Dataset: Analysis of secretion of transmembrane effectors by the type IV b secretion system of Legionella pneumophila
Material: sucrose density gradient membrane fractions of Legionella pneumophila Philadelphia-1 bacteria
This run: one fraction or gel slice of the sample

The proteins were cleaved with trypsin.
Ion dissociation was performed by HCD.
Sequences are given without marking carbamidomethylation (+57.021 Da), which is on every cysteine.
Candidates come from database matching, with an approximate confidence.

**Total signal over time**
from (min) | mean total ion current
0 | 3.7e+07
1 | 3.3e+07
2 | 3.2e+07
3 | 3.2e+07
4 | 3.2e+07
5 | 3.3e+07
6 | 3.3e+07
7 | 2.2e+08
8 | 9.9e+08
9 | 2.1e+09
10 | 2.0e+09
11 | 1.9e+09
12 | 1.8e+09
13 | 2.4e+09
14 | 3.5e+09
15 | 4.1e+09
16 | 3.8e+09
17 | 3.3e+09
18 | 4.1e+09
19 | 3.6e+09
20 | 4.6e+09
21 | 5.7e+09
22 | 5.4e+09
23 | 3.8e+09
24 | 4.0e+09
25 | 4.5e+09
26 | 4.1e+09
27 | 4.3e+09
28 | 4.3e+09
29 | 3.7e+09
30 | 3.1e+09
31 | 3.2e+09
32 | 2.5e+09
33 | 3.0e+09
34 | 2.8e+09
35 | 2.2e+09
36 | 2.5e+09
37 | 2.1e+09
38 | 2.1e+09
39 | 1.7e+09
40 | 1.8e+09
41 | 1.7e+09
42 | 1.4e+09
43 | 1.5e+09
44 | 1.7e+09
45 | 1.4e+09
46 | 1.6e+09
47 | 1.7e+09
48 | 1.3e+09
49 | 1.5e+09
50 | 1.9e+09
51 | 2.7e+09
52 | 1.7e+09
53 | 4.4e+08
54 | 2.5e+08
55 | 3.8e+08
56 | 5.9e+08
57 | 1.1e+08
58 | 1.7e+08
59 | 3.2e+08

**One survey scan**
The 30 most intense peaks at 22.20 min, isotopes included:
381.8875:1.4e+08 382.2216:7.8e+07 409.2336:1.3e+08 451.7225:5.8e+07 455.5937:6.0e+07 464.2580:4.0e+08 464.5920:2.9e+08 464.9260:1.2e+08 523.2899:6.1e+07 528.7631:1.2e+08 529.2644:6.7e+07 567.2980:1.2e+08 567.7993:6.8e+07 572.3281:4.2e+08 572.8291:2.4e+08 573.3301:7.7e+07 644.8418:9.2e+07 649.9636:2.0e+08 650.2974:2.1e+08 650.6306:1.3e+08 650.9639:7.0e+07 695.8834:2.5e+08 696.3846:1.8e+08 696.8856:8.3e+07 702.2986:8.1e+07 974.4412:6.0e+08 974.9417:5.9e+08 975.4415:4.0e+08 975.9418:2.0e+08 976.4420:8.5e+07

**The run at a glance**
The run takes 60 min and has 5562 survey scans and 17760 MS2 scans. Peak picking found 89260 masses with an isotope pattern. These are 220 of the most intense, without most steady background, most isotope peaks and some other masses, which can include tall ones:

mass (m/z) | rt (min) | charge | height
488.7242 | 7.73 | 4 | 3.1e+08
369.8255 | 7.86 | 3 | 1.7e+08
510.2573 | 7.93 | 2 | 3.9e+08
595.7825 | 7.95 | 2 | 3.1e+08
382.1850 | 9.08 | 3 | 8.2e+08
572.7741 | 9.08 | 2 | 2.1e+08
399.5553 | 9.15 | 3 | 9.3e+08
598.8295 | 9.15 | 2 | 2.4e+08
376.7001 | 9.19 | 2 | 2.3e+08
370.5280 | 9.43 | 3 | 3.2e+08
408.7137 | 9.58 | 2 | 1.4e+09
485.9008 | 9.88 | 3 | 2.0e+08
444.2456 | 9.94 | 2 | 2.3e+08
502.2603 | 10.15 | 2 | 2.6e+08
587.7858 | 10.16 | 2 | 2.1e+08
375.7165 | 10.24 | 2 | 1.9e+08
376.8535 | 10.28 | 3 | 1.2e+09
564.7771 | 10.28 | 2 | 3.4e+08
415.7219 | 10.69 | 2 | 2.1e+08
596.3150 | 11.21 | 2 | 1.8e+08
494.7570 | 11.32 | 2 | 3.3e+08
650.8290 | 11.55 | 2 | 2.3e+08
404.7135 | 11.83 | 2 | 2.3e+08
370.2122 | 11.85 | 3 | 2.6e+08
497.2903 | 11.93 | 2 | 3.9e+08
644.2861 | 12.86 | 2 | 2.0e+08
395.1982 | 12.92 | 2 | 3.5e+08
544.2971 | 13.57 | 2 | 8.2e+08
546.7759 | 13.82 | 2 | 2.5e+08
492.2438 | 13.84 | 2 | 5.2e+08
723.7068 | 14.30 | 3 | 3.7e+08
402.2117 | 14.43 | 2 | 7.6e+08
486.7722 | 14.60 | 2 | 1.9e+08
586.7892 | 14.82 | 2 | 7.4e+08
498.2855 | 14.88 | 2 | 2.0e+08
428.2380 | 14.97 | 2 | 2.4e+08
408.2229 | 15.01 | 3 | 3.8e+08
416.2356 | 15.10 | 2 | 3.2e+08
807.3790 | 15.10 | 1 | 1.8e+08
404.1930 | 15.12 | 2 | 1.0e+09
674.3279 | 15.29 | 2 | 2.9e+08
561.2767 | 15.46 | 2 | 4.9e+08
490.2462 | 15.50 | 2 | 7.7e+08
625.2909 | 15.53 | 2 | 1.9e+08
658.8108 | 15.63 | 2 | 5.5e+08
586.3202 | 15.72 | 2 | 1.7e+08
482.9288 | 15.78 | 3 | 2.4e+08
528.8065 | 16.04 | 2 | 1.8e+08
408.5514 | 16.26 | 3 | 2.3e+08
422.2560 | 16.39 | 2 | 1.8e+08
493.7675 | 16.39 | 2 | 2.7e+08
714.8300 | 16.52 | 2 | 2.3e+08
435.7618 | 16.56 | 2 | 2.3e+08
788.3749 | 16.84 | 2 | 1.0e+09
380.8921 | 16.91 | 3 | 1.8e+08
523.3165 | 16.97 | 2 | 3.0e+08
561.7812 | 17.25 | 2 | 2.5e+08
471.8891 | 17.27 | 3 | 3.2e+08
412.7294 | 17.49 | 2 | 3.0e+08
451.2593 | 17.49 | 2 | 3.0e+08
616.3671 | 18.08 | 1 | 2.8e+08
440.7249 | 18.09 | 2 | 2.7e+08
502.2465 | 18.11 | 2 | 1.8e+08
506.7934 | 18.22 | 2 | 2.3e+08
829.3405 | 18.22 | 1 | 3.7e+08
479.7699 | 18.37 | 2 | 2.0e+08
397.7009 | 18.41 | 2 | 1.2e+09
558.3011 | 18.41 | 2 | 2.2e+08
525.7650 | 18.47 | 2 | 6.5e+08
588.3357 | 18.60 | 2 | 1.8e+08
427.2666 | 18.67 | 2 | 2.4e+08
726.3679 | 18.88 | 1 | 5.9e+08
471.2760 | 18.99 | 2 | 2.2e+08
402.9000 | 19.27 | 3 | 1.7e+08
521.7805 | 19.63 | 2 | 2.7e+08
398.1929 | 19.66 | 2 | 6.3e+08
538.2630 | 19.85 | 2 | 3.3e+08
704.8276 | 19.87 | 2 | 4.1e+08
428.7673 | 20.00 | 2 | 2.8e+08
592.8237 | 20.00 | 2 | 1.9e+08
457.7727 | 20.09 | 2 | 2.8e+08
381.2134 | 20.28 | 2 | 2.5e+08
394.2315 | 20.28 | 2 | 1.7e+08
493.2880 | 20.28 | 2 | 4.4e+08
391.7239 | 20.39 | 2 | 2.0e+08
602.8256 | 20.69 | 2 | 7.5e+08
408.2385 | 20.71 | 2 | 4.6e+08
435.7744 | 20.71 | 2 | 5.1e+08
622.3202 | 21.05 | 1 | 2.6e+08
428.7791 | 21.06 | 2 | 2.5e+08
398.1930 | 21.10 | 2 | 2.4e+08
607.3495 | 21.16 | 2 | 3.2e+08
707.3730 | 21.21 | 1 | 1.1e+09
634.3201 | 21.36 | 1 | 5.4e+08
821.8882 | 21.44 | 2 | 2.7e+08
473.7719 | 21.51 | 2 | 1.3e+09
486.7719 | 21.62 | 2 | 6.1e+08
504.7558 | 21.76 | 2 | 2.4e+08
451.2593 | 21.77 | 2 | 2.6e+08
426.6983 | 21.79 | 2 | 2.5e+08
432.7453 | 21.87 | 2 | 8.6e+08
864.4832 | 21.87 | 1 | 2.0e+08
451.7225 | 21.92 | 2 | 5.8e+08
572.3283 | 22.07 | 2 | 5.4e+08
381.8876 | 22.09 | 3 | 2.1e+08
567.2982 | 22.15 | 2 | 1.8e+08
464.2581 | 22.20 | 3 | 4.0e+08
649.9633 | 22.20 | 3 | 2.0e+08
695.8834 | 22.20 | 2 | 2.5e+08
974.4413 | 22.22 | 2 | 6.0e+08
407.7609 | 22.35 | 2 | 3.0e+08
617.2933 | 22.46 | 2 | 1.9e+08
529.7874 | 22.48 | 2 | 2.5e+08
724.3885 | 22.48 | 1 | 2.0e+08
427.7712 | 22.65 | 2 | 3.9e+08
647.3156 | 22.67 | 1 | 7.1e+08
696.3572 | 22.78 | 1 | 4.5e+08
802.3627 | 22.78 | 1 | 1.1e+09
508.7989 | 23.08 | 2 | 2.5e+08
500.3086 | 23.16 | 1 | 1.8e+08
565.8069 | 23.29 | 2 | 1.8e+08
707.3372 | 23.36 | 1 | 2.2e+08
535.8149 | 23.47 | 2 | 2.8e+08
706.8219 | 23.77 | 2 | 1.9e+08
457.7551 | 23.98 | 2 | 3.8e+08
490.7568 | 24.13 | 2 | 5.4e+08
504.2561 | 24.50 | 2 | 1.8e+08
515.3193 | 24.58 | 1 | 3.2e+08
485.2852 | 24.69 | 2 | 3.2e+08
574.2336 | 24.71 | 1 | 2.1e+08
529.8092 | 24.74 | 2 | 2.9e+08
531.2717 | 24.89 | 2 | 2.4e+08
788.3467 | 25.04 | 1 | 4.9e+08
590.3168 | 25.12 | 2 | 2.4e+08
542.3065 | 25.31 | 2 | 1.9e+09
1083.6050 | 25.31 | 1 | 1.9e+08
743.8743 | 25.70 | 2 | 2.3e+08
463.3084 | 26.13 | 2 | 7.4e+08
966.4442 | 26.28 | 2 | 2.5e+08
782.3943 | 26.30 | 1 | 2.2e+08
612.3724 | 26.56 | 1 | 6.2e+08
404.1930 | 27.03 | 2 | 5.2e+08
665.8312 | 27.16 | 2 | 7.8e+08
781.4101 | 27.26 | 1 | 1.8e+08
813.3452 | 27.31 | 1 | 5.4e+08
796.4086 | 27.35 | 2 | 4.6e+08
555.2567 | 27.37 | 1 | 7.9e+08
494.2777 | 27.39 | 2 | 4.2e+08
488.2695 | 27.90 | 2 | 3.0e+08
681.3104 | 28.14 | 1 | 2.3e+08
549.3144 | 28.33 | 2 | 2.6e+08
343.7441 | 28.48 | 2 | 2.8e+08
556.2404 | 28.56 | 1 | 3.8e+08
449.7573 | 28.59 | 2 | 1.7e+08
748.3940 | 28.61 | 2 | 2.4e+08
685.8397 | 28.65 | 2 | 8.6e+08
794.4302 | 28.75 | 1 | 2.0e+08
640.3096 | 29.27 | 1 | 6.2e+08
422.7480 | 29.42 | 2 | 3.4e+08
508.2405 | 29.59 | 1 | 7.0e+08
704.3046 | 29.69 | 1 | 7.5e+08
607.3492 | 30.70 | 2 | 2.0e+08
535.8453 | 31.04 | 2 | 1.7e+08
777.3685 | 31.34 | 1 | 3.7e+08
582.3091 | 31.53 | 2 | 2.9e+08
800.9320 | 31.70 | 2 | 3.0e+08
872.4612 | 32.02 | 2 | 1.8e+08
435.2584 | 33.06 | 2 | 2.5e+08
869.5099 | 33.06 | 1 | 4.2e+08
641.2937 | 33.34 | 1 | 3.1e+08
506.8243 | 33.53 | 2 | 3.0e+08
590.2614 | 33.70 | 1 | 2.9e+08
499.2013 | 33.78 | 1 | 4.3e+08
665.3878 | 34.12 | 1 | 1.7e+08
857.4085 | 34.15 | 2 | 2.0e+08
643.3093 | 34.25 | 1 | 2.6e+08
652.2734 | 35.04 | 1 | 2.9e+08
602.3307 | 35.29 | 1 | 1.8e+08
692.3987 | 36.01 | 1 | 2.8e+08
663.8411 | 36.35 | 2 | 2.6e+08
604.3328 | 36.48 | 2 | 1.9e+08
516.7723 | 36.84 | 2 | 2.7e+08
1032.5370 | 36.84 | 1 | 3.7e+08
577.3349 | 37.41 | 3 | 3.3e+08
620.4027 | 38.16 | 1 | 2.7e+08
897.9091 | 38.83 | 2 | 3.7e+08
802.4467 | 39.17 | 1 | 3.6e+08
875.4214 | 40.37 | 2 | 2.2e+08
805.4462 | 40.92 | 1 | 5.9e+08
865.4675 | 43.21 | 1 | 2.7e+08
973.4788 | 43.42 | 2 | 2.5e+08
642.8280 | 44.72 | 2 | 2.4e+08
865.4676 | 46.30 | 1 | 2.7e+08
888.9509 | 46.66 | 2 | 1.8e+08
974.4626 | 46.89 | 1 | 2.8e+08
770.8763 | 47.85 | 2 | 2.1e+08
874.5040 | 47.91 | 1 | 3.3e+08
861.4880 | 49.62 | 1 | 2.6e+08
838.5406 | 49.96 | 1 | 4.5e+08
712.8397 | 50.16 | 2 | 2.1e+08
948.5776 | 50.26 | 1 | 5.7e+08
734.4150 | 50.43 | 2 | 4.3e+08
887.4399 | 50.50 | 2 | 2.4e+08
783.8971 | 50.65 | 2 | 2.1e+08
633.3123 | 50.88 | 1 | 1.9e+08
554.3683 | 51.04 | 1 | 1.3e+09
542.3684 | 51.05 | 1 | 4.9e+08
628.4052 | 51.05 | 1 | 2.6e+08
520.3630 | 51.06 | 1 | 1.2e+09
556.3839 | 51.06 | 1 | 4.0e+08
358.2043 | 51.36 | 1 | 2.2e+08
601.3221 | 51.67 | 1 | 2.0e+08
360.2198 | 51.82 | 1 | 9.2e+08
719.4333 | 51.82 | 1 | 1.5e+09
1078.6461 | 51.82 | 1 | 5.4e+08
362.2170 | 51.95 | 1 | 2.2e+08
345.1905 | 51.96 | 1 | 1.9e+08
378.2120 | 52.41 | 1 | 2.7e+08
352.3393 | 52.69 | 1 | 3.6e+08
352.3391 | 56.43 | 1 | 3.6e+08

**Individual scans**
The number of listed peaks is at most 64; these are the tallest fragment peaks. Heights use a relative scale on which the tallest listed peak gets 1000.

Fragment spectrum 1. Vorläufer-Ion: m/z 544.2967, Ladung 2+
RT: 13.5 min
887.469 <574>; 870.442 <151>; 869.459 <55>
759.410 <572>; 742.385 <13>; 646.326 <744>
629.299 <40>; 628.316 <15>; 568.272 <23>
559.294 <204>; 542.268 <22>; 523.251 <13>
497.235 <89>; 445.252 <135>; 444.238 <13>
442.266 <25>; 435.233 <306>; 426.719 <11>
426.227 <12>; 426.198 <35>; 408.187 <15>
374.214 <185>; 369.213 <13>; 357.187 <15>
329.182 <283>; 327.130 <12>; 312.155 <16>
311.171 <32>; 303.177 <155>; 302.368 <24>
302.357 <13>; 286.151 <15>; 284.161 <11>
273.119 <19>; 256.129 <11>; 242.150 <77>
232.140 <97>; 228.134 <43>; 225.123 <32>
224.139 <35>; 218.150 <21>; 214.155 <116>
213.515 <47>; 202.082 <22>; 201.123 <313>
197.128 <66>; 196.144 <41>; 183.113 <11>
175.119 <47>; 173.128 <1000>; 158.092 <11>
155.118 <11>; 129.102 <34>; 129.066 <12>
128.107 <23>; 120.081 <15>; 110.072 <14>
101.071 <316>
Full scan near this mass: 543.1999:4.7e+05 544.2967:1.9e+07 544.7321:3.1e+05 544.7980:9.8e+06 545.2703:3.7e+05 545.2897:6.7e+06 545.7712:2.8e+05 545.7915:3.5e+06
Ranked matches:
  TVQLSNAAAGR | almost certain
Protein: Transporter (JBJ86_07890, A0A128XDU8)
Peak assignments: 101.071 immonium Q; 129.066 internal AG; 158.092 y1-NH3; 173.128 a2; 175.119 y1; 183.113 b2-H2O; 201.123 b2; 202.082 internal SN; 214.155 internal QL-CO; 228.134 internal VQ; 232.140 y2; 242.150 internal QL; 273.119 internal SNA; 286.151 y3-NH3; 303.177 y3; 311.171 b3-H2O; 312.155 b3-NH3; 329.182 b3; 357.187 y4-NH3; 374.214 y4; 435.233 y9-H2O++; 442.266 b4; 444.238 y9++; 445.252 y5; 542.268 y6-NH3; 559.294 y6; 628.316 y7-H2O; 629.299 y7-NH3; 646.326 y7; 742.385 y8-NH3; 759.410 y8; 869.459 y9-H2O; 870.442 y9-NH3; 887.469 y9

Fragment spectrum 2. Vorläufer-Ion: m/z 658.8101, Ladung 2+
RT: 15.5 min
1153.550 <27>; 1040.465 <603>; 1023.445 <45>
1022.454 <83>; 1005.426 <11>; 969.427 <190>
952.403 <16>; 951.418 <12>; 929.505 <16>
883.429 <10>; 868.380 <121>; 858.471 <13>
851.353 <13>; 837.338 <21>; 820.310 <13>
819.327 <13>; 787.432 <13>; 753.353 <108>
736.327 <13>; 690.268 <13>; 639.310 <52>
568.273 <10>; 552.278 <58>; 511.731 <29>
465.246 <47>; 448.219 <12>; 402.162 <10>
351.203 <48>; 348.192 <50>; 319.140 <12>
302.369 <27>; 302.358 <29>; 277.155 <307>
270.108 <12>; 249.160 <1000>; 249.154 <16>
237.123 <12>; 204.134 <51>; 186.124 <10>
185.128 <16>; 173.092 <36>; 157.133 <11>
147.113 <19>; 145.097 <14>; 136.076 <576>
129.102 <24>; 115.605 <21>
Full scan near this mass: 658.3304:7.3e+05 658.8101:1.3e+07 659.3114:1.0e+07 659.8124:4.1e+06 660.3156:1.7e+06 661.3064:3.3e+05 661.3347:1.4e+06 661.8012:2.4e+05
Ranked matches:
  YIATDNSSNFGK | about even
  YLATDNSSNFGK | about even
Protein: Opacity protein-like surface antigen (JBJ86_09400, A0A378K2V1)
Peak assignments, taking the likeliest candidate: 129.102 y1-H2O; 136.076 immonium Y; 145.097 internal AT-CO; 147.113 y1; 157.133 internal IA-CO; 173.092 internal AT; 185.128 internal IA; 186.124 y2-H2O; 204.134 y2; 249.160 a2; 277.155 b2; 319.140 internal NFG; 348.192 b3; 351.203 y3; 402.162 internal ATDN; 448.219 y4-NH3; 465.246 y4; 511.731 y10-H2O++; 552.278 y5; 568.273 y11-H2O++; 639.310 y6; 736.327 y7-NH3; 753.353 y7; 851.353 y8-NH3; 868.380 y8; 951.418 y9-H2O; 952.403 y9-NH3; 969.427 y9; 1022.454 y10-H2O; 1023.445 y10-NH3; 1040.465 y10; 1153.550 y11

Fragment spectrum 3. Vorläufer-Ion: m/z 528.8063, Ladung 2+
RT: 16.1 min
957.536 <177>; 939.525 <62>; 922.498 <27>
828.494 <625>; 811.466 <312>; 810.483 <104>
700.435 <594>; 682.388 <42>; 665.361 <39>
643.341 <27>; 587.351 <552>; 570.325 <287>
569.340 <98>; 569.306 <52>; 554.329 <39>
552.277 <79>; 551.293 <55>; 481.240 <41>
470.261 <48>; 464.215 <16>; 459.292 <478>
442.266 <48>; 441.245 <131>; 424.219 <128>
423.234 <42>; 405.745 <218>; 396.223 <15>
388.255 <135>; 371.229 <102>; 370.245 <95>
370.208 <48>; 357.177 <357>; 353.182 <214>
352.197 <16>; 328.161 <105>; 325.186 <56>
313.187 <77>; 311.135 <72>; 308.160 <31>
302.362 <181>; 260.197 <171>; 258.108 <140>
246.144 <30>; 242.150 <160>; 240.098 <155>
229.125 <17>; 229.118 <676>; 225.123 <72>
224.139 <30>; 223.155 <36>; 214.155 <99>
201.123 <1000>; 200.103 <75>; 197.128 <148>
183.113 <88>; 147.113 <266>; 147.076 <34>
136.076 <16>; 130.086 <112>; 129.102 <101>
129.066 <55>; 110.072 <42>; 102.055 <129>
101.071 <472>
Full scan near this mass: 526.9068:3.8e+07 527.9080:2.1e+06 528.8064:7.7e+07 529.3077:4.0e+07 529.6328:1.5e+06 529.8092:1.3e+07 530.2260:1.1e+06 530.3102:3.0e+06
Ranked matches:
  VEQIQAQIK | almost certain
Protein: Efflux RND transporter periplasmic adaptor subunit (JBK99_12765, A0AAN5PQV9)
Peak assignments: 101.071 immonium Q; 102.055 immonium E; 129.102 y1-H2O; 130.086 y1-NH3; 147.113 y1; 200.103 internal QA; 201.123 a2; 214.155 internal QI-CO; 229.118 b2; 240.098 internal EQ-H2O; 242.150 internal QI; 258.108 internal EQ; 260.197 y2; 313.187 internal IQA; 328.161 internal QAQ; 357.177 b3; 370.208 internal QIQ; 370.245 y3-H2O; 371.229 y3-NH3; 388.255 y3; 441.245 internal QIQA; 442.266 y4-NH3; 459.292 y4; 470.261 b4; 570.325 y5-NH3; 587.351 y5; 700.435 y6; 811.466 y7-NH3; 828.494 y7; 939.525 y8-H2O; 957.536 y8

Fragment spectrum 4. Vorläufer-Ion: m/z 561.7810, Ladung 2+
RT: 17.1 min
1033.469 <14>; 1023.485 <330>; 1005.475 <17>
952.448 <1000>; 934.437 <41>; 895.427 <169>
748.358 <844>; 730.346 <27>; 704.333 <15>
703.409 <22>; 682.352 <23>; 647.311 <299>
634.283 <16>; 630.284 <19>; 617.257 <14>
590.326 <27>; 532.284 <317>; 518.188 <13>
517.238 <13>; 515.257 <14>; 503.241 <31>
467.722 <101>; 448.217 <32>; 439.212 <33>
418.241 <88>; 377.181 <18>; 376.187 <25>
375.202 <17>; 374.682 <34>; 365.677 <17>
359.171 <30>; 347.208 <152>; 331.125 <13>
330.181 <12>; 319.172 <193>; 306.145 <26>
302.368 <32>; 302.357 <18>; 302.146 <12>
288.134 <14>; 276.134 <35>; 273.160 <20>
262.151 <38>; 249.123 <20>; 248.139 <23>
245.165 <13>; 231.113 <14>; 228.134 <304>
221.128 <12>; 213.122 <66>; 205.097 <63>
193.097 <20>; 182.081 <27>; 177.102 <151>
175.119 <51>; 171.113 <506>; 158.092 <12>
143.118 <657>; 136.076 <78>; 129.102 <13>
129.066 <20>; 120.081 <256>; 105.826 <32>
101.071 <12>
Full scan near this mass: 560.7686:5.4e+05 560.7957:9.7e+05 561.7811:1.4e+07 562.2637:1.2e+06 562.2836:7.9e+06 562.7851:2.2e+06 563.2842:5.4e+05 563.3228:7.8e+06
Ranked matches:
  VAGFTDNVGSR | almost certain
Protein: OmpA family protein (JBJ86_09025, A0AAN5T580)
Peak assignments: 101.071 internal AG-CO; 120.081 immonium F; 129.066 internal AG; 143.118 a2; 158.092 y1-NH3; 171.113 b2; 175.119 y1; 177.102 internal GF-CO; 205.097 internal GF; 221.128 internal FT-CO; 228.134 b3; 231.113 internal FT-H2O; 249.123 internal FT; 262.151 y2; 276.134 internal AGF; 288.134 internal GFT-H2O; 302.146 y3-NH3; 306.145 internal GFT; 319.172 y3; 331.125 internal TDN; 347.208 a4; 365.677 y7-H2O++; 374.682 y7++; 375.202 b4; 377.181 internal AGFT; 418.241 y4; 439.212 y8-H2O++; 448.217 y8++; 467.722 y9-H2O++; 503.241 y10-H2O++; 515.257 y5-NH3; 532.284 y5; 630.284 y6-NH3; 647.311 y6; 730.346 y7-H2O; 748.358 y7; 895.427 y8; 934.437 y9-H2O; 952.448 y9; 1005.475 y10-H2O; 1023.485 y10

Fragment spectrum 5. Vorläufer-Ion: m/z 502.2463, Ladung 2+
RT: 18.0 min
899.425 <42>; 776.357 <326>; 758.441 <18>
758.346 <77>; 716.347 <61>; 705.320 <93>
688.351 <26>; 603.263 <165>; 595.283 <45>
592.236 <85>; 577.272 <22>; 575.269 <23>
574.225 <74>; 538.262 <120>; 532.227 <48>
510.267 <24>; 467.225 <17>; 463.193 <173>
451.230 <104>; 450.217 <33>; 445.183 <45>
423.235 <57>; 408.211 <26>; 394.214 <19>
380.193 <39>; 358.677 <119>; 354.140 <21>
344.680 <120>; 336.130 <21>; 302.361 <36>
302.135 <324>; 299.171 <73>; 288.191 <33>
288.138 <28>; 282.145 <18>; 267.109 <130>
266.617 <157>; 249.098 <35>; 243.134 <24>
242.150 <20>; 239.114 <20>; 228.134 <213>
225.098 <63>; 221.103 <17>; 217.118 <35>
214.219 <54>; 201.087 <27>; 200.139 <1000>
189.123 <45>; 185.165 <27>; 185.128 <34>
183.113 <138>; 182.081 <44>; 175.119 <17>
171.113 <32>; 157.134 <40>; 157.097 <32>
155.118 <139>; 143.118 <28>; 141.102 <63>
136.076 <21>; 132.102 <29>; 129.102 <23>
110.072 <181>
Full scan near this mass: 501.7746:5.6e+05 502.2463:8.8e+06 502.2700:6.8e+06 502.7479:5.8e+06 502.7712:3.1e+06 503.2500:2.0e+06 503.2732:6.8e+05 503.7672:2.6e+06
Ranked matches:
  NIAIEHSGY | almost certain
Protein: ATP synthase subunit beta (atpD, Q5ZRA1)
Peak assignments: 110.072 immonium H; 136.076 immonium Y; 157.134 internal IA-CO; 182.081 y1; 185.128 internal IA; 200.139 a2; 225.098 internal HS; 228.134 b2; 239.114 internal EH-CO; 243.134 internal IE; 249.098 internal EH-H2O; 267.109 internal EH; 282.145 b3-NH3; 299.171 b3; 336.130 internal EHS-H2O; 354.140 internal EHS; 380.193 internal IEH; 445.183 y4-H2O; 451.230 internal AIEH; 463.193 y4; 467.225 internal IEHS; 574.225 y5-H2O; 592.236 y5; 705.320 y6; 758.346 y7-H2O; 776.357 y7

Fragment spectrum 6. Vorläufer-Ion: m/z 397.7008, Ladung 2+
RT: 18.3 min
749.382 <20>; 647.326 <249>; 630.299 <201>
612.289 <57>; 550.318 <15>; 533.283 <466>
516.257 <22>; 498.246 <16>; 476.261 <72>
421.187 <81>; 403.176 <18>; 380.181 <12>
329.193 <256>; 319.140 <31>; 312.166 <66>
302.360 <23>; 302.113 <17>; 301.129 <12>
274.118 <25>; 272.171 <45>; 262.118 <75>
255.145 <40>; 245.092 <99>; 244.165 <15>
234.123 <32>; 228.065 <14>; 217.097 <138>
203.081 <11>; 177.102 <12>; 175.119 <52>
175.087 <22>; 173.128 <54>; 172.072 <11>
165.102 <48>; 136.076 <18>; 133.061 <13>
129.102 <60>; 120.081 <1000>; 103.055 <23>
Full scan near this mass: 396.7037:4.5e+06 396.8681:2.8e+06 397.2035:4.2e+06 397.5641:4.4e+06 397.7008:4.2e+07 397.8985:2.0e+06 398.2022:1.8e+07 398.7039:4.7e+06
Ranked matches:
  FNGFGPR | almost certain
Protein: Major outer membrane protein (lpg2961, Q5ZRC1)
Peak assignments: 120.081 immonium F; 172.072 internal NG; 175.119 y1; 234.123 a2; 245.092 b2-NH3; 255.145 y2-NH3; 262.118 b2; 272.171 y2; 301.129 b3-H2O; 302.113 b3-NH3; 312.166 y3-NH3; 319.140 b3; 329.193 y3; 476.261 y4; 516.257 y5-NH3; 533.283 y5; 630.299 y6-NH3; 647.326 y6

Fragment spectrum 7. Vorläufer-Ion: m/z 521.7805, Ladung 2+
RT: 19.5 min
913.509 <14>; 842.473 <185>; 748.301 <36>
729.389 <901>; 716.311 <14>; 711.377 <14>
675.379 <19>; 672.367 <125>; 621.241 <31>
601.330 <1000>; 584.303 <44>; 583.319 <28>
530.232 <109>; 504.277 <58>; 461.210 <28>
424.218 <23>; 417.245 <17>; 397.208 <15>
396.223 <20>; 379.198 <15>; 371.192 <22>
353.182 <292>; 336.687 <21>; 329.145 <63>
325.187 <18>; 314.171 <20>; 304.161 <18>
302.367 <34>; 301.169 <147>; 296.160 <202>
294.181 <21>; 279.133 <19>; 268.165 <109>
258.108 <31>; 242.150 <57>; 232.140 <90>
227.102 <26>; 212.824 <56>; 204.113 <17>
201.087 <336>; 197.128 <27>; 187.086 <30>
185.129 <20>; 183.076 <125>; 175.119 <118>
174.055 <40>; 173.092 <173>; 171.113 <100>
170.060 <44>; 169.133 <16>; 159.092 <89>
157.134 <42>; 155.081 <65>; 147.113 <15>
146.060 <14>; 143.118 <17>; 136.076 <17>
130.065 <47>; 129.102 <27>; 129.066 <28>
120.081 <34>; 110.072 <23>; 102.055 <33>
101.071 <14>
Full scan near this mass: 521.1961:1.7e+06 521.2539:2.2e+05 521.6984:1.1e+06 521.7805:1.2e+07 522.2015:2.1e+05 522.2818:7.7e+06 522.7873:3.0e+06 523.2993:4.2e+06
Ranked matches:
  EAIGAPSLER | almost certain
Protein: Thiolase (lpg1597, Q5ZV43)
Peak assignments: 101.071 internal GA-CO; 102.055 a1; 129.066 internal GA; 143.118 internal IG-CO; 157.134 internal AI-CO; 171.113 internal IG; 173.092 a2; 175.119 y1; 183.076 b2-H2O; 185.129 internal AI; 201.087 b2; 242.150 internal AIG; 296.160 b3-H2O; 301.169 y5++; 304.161 y2; 314.171 b3; 336.687 y6++; 353.182 b4-H2O; 371.192 b4; 417.245 y3; 424.218 b5-H2O; 504.277 y4; 583.319 y5-H2O; 584.303 y5-NH3; 601.330 y5; 672.367 y6; 711.377 y7-H2O; 729.389 y7; 842.473 y8; 913.509 y9

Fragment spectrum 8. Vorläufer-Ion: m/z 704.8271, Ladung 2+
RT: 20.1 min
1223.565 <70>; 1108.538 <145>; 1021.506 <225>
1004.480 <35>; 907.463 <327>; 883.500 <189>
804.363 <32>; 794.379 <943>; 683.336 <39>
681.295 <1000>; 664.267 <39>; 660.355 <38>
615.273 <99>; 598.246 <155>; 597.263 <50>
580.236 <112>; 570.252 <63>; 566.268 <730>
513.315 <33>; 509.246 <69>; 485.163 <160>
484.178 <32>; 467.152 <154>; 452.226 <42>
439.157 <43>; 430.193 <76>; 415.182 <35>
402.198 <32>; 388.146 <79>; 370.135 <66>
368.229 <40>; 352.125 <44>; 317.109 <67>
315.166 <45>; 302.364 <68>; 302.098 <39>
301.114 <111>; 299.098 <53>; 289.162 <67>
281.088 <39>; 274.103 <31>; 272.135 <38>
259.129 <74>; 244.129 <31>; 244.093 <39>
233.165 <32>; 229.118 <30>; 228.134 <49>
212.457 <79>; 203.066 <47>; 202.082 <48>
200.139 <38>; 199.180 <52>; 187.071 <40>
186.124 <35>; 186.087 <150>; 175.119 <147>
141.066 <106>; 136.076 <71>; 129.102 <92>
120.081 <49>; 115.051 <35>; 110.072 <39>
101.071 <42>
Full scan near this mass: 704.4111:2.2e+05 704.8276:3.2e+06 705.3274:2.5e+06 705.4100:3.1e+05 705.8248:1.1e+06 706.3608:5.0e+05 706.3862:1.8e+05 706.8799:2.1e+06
Ranked matches:
  GGADSNLIDGGYNR | almost certain
Protein: Uncharacterized protein (C3928_07205, A0A0C9MJM3)
Peak assignments: 115.051 b2; 136.076 immonium Y; 175.119 y1; 186.087 b3; 187.071 internal AD; 200.139 internal NL-CO; 202.082 internal SN; 203.066 internal DS; 228.134 internal NL; 229.118 internal ID; 244.093 internal GAD; 272.135 y2-NH3; 274.103 internal ADS; 289.162 y2; 299.098 internal DSN-H2O; 301.114 b4; 315.166 internal SNL; 317.109 internal DSN; 370.135 b5-H2O; 388.146 b5; 430.193 internal DSNL; 452.226 y3; 484.178 b6-H2O; 485.163 b6-NH3; 509.246 y4; 566.268 y5; 597.263 b7-H2O; 598.246 b7-NH3; 615.273 b7; 664.267 y6-NH3; 681.295 y6; 794.379 y7; 907.463 y8; 1004.480 y9-NH3; 1021.506 y9; 1108.538 y10; 1223.565 y11

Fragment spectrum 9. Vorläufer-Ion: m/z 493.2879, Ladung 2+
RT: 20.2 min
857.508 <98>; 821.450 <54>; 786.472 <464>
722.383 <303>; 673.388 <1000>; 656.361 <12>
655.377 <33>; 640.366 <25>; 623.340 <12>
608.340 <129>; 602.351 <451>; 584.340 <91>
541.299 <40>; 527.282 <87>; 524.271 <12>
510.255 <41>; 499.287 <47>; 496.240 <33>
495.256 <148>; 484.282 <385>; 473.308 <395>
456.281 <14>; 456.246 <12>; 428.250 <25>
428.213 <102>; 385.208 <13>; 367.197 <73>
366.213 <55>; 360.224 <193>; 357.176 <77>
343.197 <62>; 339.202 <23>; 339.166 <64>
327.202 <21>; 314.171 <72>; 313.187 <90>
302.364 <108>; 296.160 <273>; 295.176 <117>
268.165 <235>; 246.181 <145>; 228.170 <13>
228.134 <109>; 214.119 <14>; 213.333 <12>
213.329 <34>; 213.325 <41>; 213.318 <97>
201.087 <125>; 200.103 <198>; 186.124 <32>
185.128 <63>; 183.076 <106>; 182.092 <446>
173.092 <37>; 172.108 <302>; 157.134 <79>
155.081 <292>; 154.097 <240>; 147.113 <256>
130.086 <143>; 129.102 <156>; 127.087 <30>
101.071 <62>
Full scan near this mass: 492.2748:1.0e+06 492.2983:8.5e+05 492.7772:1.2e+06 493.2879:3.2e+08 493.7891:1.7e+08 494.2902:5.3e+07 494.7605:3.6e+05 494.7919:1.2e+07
Ranked matches:
  QAIAELNVK | almost certain
Protein: Phasin family protein (JBJ86_08120, A0AAN5PJ90)
Peak assignments: 101.071 a1; 129.102 y1-H2O; 130.086 y1-NH3; 147.113 y1; 157.134 internal AI-CO; 172.108 a2; 173.092 internal AE-CO; 182.092 b2-H2O; 183.076 b2-NH3; 185.128 internal AI; 186.124 internal NV-CO; 200.103 b2; 201.087 internal AE; 214.119 internal NV; 228.134 internal LN; 228.170 y2-H2O; 246.181 y2; 295.176 b3-H2O; 296.160 b3-NH3; 313.187 b3; 314.171 internal IAE; 327.202 internal LNV; 339.166 internal ELN-H2O; 343.197 y3-NH3; 357.176 internal ELN; 360.224 y3; 366.213 b4-H2O; 367.197 b4-NH3; 385.208 internal AIAE; 428.213 internal AELN; 456.246 internal ELNV; 456.281 y4-NH3; 473.308 y4; 484.282 parent-H2O++; 495.256 b5-H2O; 496.240 b5-NH3; 584.340 y5-H2O; 602.351 y5; 608.340 b6-H2O; 655.377 y6-H2O; 656.361 y6-NH3; 673.388 y6; 722.383 b7-H2O; 786.472 y7; 821.450 b8-H2O; 857.508 y8

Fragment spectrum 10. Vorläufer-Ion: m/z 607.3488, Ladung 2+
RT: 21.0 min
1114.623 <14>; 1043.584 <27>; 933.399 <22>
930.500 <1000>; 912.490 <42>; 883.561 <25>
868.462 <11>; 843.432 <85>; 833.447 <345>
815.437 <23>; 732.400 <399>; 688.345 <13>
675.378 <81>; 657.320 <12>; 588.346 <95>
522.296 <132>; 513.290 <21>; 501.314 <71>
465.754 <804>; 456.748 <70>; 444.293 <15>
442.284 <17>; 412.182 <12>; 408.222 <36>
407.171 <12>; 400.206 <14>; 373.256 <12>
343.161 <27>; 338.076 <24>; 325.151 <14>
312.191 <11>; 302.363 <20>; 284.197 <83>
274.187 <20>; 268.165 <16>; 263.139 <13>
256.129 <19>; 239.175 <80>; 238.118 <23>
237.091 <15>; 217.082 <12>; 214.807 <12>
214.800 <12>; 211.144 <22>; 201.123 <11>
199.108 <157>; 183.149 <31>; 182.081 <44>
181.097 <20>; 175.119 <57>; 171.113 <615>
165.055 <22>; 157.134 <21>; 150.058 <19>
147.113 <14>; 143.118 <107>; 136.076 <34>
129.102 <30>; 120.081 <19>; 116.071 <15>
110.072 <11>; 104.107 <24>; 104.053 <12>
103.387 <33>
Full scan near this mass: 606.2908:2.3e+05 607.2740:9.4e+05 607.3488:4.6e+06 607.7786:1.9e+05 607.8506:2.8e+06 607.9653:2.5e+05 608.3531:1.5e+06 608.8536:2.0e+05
Ranked matches:
  VALPTGSSGAVVR | almost certain
Protein: Major outer membrane protein (JBJ86_03440, A0AAN5SZX1)
Peak assignments: 143.118 a2; 171.113 b2; 175.119 y1; 181.097 internal PT-H2O; 183.149 internal LP-CO; 199.108 internal PT; 211.144 internal LP; 238.118 internal PTG-H2O; 256.129 internal PTG; 274.187 y2; 284.197 b3; 312.191 internal LPT; 343.161 internal PTGS; 373.256 y3; 408.222 y9-H2O++; 444.293 y4; 456.748 y10-H2O++; 465.754 y10++; 501.314 y5; 513.290 y11-H2O++; 522.296 y11++; 588.346 y6; 675.378 y7; 732.400 y8; 815.437 y9-H2O; 833.447 y9; 912.490 y10-H2O; 930.500 y10; 1043.584 y11; 1114.623 y12

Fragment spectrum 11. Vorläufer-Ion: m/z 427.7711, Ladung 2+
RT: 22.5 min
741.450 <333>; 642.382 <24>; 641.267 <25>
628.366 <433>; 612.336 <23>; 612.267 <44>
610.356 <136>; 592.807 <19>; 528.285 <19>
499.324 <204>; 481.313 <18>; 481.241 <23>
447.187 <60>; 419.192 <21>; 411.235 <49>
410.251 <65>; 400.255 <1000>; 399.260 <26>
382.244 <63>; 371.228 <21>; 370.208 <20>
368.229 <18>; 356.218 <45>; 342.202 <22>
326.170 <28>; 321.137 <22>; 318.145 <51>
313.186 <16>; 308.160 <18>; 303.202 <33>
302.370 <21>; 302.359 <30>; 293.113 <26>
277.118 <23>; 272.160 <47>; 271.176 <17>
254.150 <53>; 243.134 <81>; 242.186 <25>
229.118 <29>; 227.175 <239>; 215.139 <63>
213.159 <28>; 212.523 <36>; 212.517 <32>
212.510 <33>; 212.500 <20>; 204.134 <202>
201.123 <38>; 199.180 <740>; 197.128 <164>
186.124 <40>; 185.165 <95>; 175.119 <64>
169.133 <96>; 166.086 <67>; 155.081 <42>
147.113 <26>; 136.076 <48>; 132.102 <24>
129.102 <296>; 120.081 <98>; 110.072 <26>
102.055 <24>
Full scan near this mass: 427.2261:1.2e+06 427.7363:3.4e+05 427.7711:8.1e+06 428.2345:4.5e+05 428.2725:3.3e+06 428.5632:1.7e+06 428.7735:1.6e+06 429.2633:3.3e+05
Ranked matches:
  ILEVPVGK | almost certain
Protein: ATP synthase subunit alpha 2 (atpA2, Q5ZR99)
Peak assignments: 102.055 immonium E; 129.102 y1-H2O; 147.113 y1; 169.133 internal VP-CO; 186.124 y2-H2O; 197.128 internal VP; 199.180 a2; 201.123 internal EV-CO; 204.134 y2; 215.139 internal LE-CO; 227.175 b2; 229.118 internal EV; 243.134 internal LE; 254.150 internal PVG; 303.202 y3; 308.160 internal EVP-H2O; 326.170 internal EVP; 342.202 internal LEV; 356.218 b3; 371.228 y7++; 382.244 y4-H2O; 400.255 y4; 499.324 y5; 610.356 y6-H2O; 628.366 y6; 741.450 y7

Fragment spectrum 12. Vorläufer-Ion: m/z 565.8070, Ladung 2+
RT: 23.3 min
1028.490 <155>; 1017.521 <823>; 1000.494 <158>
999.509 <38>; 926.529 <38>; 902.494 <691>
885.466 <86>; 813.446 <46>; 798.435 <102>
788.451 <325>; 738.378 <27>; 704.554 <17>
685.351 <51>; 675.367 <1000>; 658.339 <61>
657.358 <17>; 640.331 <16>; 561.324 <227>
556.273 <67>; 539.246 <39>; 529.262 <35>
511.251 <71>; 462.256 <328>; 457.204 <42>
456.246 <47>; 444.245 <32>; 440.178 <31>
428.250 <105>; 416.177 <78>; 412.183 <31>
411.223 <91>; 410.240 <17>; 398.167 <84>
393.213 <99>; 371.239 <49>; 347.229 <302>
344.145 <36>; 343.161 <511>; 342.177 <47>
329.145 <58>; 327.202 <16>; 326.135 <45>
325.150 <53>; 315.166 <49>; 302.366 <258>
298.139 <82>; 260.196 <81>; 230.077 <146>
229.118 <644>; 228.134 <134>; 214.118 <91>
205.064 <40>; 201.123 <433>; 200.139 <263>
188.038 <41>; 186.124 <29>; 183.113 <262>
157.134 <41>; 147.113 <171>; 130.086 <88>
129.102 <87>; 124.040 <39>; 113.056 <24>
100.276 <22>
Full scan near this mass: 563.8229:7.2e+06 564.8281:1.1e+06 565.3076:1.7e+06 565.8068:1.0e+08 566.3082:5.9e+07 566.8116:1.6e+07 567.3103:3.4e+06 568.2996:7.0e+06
Ranked matches:
  IDNINVDSIK | almost certain
Protein: Thioesterase domain-containing protein (O6C86_03805, A0AAN2UY02)
Peak assignments: 129.102 y1-H2O; 130.086 y1-NH3; 147.113 y1; 186.124 internal NV-CO; 200.139 internal NI-CO; 201.123 a2; 214.118 internal NV; 228.134 internal NI; 229.118 b2; 230.077 internal DN; 260.196 y2; 315.166 a3; 325.150 b3-H2O; 326.135 b3-NH3; 327.202 internal INV; 329.145 internal NVD; 342.177 internal NIN; 343.161 b3; 347.229 y3; 416.177 internal NVDS; 428.250 a4; 444.245 y4-H2O; 456.246 b4; 457.204 internal DNIN; 462.256 y4; 561.324 y5; 657.358 y6-H2O; 658.339 y6-NH3; 675.367 y6; 788.451 y7; 885.466 y8-NH3; 902.494 y8; 999.509 y9-H2O; 1000.494 y9-NH3; 1017.521 y9

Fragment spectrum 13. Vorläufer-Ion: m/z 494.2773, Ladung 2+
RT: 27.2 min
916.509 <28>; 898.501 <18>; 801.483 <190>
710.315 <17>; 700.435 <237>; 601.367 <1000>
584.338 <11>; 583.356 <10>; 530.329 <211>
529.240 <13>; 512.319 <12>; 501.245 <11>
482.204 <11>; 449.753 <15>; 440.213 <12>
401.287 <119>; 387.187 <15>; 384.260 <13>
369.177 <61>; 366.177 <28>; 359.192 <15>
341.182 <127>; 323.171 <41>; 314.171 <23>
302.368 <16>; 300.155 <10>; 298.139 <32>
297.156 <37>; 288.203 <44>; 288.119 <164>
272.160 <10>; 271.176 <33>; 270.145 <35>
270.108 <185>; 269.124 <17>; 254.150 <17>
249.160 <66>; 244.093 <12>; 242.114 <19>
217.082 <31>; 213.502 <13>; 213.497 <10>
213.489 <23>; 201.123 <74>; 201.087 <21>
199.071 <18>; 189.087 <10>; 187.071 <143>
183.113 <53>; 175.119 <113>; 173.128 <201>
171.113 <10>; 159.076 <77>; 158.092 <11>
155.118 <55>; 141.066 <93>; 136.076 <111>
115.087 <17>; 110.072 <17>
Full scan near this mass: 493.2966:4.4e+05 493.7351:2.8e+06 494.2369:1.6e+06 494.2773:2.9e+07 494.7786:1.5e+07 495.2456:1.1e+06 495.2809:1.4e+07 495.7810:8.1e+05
Ranked matches:
  ADTVAEILR | almost certain
Protein: Peptidoglycan-associated lipoprotein (pal, P26493)
Peak assignments: 158.092 y1-NH3; 159.076 a2; 171.113 internal VA; 173.128 internal TV-CO; 175.119 y1; 183.113 internal TV-H2O; 187.071 b2; 189.087 internal DT-CO; 199.071 internal DT-H2O; 201.087 internal AE; 201.123 internal TV; 217.082 internal DT; 254.150 internal TVA-H2O; 270.108 b3-H2O; 271.176 y2-NH3; 272.160 internal TVA; 288.119 b3; 288.203 y2; 300.155 internal VAE; 314.171 internal AEI; 359.192 a4; 369.177 b4-H2O; 384.260 y3-NH3; 387.187 b4; 401.287 y3; 440.213 b5-H2O; 449.753 y8-H2O++; 512.319 y4-H2O; 530.329 y4; 583.356 y5-H2O; 584.338 y5-NH3; 601.367 y5; 700.435 y6; 801.483 y7; 898.501 y8-H2O; 916.509 y8

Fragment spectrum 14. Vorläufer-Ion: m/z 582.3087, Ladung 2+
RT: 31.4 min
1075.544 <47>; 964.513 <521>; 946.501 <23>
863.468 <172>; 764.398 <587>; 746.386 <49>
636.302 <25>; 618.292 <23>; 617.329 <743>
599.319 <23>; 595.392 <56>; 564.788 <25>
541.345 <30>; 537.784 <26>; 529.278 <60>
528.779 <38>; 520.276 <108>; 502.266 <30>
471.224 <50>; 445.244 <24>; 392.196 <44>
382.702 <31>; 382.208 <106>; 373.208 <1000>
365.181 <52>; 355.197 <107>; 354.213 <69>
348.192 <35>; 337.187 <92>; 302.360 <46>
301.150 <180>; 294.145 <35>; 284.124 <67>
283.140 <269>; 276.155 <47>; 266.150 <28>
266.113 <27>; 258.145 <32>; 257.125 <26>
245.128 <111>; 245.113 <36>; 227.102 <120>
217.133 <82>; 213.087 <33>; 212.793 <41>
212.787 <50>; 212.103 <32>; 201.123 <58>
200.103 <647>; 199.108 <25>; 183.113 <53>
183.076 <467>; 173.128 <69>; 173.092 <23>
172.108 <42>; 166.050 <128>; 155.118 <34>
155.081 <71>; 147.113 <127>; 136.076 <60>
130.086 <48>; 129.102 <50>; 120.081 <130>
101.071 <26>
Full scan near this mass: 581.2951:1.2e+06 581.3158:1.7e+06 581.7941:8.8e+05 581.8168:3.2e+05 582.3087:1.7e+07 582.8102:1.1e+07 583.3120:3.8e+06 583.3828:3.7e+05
Ranked matches:
  AQTVFPFPEK | almost certain
Protein: DUF945 domain-containing protein (JBJ86_08235, A0AAN5T1A0)
Peak assignments: 101.071 immonium Q; 120.081 immonium F; 129.102 y1-H2O; 130.086 y1-NH3; 147.113 y1; 172.108 a2; 173.128 internal TV-CO; 183.076 b2-NH3; 183.113 internal TV-H2O; 199.108 internal PE-CO; 200.103 b2; 201.123 internal TV; 217.133 internal FP-CO; 227.102 internal PE; 245.128 internal FP; 258.145 y2-H2O; 276.155 y2; 283.140 b3-H2O; 284.124 b3-NH3; 301.150 b3; 348.192 internal TVF; 355.197 y3-H2O; 373.208 y3; 382.208 b4-H2O; 382.702 y6++; 392.196 internal FPF; 445.244 internal TVFP; 471.224 internal PFPE; 502.266 y4-H2O; 520.276 y4; 529.278 b5-H2O; 537.784 y9-H2O++; 599.319 y5-H2O; 617.329 y5; 746.386 y6-H2O; 764.398 y6; 863.468 y7; 946.501 y8-H2O; 964.513 y8; 1075.544 y9-NH3

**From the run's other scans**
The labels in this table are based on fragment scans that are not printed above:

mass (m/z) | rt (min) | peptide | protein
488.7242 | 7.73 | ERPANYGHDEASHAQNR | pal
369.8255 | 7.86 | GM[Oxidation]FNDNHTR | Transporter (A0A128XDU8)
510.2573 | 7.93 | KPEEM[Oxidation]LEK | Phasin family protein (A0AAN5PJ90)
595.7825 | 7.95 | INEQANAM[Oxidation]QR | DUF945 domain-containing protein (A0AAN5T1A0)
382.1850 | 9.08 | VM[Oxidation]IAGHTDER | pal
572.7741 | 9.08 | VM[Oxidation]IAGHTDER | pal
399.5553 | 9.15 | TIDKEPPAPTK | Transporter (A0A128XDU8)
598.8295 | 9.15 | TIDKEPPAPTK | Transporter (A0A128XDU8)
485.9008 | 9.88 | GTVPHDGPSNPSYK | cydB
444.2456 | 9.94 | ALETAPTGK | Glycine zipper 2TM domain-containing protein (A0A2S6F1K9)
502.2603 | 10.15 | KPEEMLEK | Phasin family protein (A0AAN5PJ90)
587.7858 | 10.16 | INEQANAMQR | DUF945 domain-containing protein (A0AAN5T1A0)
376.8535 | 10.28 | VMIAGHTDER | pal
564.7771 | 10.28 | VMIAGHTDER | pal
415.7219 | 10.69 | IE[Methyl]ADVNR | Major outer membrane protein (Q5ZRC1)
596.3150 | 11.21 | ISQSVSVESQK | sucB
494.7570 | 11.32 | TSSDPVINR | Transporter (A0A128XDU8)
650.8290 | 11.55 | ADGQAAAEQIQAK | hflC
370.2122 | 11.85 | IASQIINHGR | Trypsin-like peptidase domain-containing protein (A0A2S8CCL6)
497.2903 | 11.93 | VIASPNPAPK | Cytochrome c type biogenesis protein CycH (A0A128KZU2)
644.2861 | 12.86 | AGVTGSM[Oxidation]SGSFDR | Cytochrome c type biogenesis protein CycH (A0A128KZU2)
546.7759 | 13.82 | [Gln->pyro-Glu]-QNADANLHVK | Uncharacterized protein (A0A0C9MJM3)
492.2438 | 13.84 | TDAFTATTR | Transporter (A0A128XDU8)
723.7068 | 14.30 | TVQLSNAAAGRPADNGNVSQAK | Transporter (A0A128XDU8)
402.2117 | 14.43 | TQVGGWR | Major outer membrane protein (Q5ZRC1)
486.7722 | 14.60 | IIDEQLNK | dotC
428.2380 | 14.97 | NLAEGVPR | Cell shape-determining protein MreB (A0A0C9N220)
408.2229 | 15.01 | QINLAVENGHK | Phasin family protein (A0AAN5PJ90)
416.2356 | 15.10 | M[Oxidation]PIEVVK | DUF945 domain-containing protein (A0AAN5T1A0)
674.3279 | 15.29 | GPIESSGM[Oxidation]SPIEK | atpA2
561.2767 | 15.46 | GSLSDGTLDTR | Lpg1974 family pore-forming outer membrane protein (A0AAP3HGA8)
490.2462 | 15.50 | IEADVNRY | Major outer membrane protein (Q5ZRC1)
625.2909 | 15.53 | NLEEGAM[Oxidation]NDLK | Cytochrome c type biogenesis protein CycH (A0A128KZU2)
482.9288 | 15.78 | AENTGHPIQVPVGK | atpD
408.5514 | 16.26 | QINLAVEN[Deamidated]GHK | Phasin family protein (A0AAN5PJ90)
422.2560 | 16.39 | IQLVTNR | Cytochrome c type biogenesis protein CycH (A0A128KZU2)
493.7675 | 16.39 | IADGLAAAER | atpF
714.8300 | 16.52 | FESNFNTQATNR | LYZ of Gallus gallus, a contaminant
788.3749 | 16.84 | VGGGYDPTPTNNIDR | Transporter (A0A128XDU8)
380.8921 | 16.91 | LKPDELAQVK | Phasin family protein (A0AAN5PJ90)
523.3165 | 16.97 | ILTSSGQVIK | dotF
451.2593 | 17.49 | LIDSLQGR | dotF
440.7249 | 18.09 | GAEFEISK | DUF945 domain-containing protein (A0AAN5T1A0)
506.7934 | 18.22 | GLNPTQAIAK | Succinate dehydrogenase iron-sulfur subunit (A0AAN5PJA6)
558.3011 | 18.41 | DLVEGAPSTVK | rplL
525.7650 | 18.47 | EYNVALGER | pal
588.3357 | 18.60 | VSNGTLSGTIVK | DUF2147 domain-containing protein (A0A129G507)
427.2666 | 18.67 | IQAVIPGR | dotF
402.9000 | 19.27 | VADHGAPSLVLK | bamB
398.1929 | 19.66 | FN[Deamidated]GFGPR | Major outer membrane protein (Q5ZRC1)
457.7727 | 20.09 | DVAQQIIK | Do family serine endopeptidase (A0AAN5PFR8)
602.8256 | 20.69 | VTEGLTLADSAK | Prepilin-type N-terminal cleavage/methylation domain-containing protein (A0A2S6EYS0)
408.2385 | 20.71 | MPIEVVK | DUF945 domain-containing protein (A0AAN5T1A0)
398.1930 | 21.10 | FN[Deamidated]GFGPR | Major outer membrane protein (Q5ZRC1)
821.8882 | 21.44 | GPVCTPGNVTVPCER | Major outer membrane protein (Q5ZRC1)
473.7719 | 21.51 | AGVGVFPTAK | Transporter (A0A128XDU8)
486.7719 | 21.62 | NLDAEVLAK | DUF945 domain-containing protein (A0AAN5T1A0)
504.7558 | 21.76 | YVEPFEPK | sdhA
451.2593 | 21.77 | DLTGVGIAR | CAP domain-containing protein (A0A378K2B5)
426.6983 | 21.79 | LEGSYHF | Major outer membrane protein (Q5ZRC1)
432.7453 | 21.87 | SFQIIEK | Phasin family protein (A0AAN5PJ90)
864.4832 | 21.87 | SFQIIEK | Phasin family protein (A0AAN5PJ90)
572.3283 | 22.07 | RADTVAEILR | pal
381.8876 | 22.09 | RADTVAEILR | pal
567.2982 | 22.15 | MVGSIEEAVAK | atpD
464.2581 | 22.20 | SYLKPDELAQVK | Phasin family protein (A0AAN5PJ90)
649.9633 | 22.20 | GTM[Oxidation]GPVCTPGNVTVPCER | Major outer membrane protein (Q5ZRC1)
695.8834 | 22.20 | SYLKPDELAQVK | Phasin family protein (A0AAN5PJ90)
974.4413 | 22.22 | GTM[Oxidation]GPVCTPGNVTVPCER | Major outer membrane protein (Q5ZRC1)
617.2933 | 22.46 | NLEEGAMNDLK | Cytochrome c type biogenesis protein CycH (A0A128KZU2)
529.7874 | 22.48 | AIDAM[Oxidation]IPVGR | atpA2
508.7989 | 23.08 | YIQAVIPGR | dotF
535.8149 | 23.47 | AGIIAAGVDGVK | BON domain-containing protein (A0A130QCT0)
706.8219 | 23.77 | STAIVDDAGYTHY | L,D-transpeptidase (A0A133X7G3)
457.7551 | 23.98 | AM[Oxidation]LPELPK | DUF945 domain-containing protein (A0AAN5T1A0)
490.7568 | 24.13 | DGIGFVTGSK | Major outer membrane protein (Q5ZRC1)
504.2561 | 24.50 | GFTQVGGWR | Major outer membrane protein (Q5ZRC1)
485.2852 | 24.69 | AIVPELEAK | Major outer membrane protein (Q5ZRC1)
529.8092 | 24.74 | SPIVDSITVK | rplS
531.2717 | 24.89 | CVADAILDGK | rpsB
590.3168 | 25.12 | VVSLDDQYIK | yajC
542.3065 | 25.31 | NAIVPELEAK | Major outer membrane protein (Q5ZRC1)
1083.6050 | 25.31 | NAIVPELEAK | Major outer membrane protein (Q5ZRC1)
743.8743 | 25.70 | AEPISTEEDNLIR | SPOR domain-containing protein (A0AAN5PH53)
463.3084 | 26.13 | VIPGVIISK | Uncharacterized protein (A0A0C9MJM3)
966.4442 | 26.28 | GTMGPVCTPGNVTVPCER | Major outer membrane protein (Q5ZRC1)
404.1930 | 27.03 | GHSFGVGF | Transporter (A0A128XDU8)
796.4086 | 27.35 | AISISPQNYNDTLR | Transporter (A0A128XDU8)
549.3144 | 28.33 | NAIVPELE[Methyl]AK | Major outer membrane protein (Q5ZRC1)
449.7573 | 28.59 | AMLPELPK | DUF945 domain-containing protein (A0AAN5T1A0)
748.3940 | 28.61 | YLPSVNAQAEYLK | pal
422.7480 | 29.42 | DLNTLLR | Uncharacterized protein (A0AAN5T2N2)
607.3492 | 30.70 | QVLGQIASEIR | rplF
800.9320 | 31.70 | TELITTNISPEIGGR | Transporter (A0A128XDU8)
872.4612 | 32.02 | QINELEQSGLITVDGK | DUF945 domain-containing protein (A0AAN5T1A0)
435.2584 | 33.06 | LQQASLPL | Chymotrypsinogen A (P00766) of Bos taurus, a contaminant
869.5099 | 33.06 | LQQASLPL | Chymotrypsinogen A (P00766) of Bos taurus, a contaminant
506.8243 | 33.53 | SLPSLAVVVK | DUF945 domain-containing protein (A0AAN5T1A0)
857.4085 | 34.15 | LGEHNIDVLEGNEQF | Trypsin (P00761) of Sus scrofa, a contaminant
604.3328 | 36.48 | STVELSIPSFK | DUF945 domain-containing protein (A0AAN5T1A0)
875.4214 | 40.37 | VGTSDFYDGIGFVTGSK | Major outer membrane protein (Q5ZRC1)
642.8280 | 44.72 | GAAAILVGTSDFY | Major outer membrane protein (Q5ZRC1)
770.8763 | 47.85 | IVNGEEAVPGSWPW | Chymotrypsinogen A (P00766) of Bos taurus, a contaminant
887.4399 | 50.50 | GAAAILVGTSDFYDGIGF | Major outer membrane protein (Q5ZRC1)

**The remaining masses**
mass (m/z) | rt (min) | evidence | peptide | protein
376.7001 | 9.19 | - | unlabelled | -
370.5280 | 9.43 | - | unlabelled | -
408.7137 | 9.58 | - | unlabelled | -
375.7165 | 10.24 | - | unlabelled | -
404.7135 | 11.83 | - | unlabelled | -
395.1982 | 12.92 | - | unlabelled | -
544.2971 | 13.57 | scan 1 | TVQLSNAAAGR | Transporter (A0A128XDU8)
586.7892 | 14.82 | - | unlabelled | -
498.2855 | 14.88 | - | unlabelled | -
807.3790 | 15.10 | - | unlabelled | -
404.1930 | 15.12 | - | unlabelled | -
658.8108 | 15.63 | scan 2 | YIATDNSSNFGK (I or L uncertain) | Opacity protein-like surface antigen (A0A378K2V1)
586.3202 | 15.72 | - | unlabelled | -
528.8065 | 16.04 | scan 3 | VEQIQAQIK | Efflux RND transporter periplasmic adaptor subunit (A0AAN5PQV9)
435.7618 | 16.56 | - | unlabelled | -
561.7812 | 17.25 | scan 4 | VAGFTDNVGSR | OmpA family protein (A0AAN5T580)
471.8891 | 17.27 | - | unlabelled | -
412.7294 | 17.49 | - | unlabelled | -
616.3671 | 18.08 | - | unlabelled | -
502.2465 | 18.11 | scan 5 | NIAIEHSGY | atpD
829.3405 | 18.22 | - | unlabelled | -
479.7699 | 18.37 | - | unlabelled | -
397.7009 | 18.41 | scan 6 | FNGFGPR | Major outer membrane protein (Q5ZRC1)
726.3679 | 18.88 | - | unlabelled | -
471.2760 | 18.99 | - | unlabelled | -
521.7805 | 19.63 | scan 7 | EAIGAPSLER | Thiolase (Q5ZV43)
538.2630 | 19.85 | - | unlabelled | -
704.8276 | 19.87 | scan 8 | GGADSNLIDGGYNR | Uncharacterized protein (A0A0C9MJM3)
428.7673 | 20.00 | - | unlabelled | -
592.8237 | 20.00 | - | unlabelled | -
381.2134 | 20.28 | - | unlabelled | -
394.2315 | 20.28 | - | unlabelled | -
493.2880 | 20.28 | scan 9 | QAIAELNVK | Phasin family protein (A0AAN5PJ90)
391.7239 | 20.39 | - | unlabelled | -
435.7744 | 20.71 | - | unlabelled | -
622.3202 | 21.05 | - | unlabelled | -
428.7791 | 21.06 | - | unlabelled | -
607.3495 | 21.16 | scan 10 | VALPTGSSGAVVR | Major outer membrane protein (A0AAN5SZX1)
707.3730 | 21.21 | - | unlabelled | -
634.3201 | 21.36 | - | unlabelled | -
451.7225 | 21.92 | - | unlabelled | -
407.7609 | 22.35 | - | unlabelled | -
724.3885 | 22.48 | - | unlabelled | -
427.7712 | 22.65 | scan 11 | ILEVPVGK | atpA2
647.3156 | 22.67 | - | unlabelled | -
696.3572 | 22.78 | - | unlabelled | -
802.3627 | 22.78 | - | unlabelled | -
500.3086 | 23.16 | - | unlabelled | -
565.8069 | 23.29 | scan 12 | IDNINVDSIK | Thioesterase domain-containing protein (A0AAN2UY02)
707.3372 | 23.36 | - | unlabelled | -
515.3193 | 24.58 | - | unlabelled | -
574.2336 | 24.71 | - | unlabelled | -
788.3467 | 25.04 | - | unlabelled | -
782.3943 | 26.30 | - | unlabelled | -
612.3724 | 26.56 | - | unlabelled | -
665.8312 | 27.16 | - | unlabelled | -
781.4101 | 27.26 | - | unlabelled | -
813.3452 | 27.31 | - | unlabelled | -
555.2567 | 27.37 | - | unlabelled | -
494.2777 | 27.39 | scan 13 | ADTVAEILR | pal
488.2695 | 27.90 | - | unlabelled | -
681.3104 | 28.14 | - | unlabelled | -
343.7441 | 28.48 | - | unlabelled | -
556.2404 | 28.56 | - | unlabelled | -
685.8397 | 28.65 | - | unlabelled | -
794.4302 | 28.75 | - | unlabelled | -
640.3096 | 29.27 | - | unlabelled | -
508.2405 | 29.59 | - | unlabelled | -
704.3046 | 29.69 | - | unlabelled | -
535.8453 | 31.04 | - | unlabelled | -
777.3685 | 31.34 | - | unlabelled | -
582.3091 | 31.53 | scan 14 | AQTVFPFPEK | DUF945 domain-containing protein (A0AAN5T1A0)
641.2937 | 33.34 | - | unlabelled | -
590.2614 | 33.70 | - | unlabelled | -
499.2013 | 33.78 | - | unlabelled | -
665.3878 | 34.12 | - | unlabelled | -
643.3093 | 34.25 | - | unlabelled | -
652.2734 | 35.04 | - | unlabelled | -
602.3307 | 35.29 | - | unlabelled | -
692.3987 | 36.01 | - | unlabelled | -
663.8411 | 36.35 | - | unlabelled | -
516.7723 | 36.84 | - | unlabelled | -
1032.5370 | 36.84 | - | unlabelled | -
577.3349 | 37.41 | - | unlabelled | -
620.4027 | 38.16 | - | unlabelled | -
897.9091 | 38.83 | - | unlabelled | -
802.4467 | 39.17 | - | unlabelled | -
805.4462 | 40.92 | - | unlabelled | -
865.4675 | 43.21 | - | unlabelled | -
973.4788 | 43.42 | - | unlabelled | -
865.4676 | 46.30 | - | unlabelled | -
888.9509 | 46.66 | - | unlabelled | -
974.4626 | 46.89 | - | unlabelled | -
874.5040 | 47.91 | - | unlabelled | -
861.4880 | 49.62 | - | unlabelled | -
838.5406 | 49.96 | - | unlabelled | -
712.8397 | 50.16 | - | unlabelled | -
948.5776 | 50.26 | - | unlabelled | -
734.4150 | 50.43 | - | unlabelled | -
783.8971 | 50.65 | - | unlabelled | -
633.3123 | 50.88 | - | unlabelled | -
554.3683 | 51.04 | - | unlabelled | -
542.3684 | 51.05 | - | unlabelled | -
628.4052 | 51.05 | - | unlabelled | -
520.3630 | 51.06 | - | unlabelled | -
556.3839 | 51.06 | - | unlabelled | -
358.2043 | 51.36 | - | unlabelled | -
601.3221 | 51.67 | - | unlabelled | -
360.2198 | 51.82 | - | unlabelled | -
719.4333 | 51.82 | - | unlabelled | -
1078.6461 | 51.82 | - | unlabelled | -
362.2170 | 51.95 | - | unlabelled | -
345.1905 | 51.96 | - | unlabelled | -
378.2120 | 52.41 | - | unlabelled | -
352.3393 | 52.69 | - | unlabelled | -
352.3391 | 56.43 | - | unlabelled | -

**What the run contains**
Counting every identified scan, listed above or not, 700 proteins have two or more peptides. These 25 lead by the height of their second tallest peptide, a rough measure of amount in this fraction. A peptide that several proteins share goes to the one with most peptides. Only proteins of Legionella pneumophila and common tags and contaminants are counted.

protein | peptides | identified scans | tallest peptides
Major outer membrane protein (lpg2961, Q5ZRC1) | 59 | 174 | 1.9e+09 1.2e+09 7.7e+08
Transporter (JBJ86_07890, A0A128XDU8) | 43 | 182 | 1.3e+09 1.0e+09 9.3e+08
Peptidoglycan-associated lipoprotein (pal, P26493) | 13 | 38 | 1.2e+09 6.5e+08 5.4e+08
DUF945 domain-containing protein (JBJ86_08235, A0AAN5T1A0) | 70 | 217 | 6.1e+08 4.6e+08 3.8e+08
Phasin family protein (JBJ86_08120, A0AAN5PJ90) | 18 | 58 | 8.6e+08 4.4e+08 4.0e+08
Uncharacterized protein (C3928_07205, A0A0C9MJM3) | 14 | 32 | 7.4e+08 4.1e+08 2.5e+08
ATP synthase subunit alpha 2 (atpA2, Q5ZR99) | 37 | 71 | 3.9e+08 3.5e+08 2.9e+08
DotF (dotF, O54615) | 28 | 48 | 3.0e+08 3.0e+08 2.5e+08
Chymotrypsinogen A (P00766, Bos taurus), a common contaminant | 16 | 40 | 2.5e+08 2.1e+08 1.6e+08
Cytochrome c type biogenesis protein CycH (JBK99_10270, A0A128KZU2) | 11 | 33 | 3.9e+08 2.0e+08 1.9e+08
Trypsin (P00761, Sus scrofa), a common contaminant | 14 | 27 | 5.9e+08 2.0e+08 1.4e+08
Sec translocon accessory complex subunit YajC (yajC, A0A129BXR8) | 5 | 11 | 2.4e+08 2.0e+08 1.4e+08
ATP synthase subunit beta (atpD, Q5ZRA1) | 50 | 116 | 2.4e+08 1.8e+08 1.8e+08
Lpg1974 family pore-forming outer membrane protein (O6C86_10850, A0AAP3HGA8) | 24 | 38 | 4.9e+08 1.7e+08 1.4e+08
Uncharacterized protein (JBJ86_15540, A0AAN5T2N2) | 20 | 33 | 3.4e+08 1.7e+08 1.4e+08
Large ribosomal subunit protein uL6 (rplF, Q5ZYM8) | 13 | 27 | 2.0e+08 1.7e+08 1.1e+08
Cell shape-determining protein MreB (mreB_1, A0A0C9N220) | 32 | 51 | 2.4e+08 1.6e+08 1.4e+08
Protein HflC (hflC, A0A2S6FBK2) | 28 | 42 | 2.3e+08 1.6e+08 1.1e+08
Dihydrolipoyllysine-residue succinyltransferase component of 2-oxoglutarate dehydrogenase complex (sucB, Q5ZY40) | 22 | 39 | 1.8e+08 1.6e+08 1.2e+08
ATP-dependent zinc metalloprotease FtsH (ftsH, A0AAN5T7W4) | 48 | 74 | 1.6e+08 1.5e+08 1.1e+08
ATP synthase subunit b (atpF, Q5ZR97) | 13 | 20 | 2.7e+08 1.5e+08 9.4e+07
Efflux RND transporter periplasmic adaptor subunit (JBK99_12765, A0AAN5PQV9) | 24 | 31 | 1.8e+08 1.4e+08 1.2e+08
Glycine zipper 2TM domain-containing protein (C3928_04420, A0A2S6F1K9) | 16 | 25 | 2.3e+08 1.4e+08 1.3e+08
BON domain-containing protein (I8Y58_002270, A0A128Y4Q3) | 2 | 7 | 1.6e+08 1.4e+08
Succinate dehydrogenase iron-sulfur subunit (JBJ86_08280, A0AAN5PJA6) | 28 | 42 | 2.3e+08 1.3e+08 1.2e+08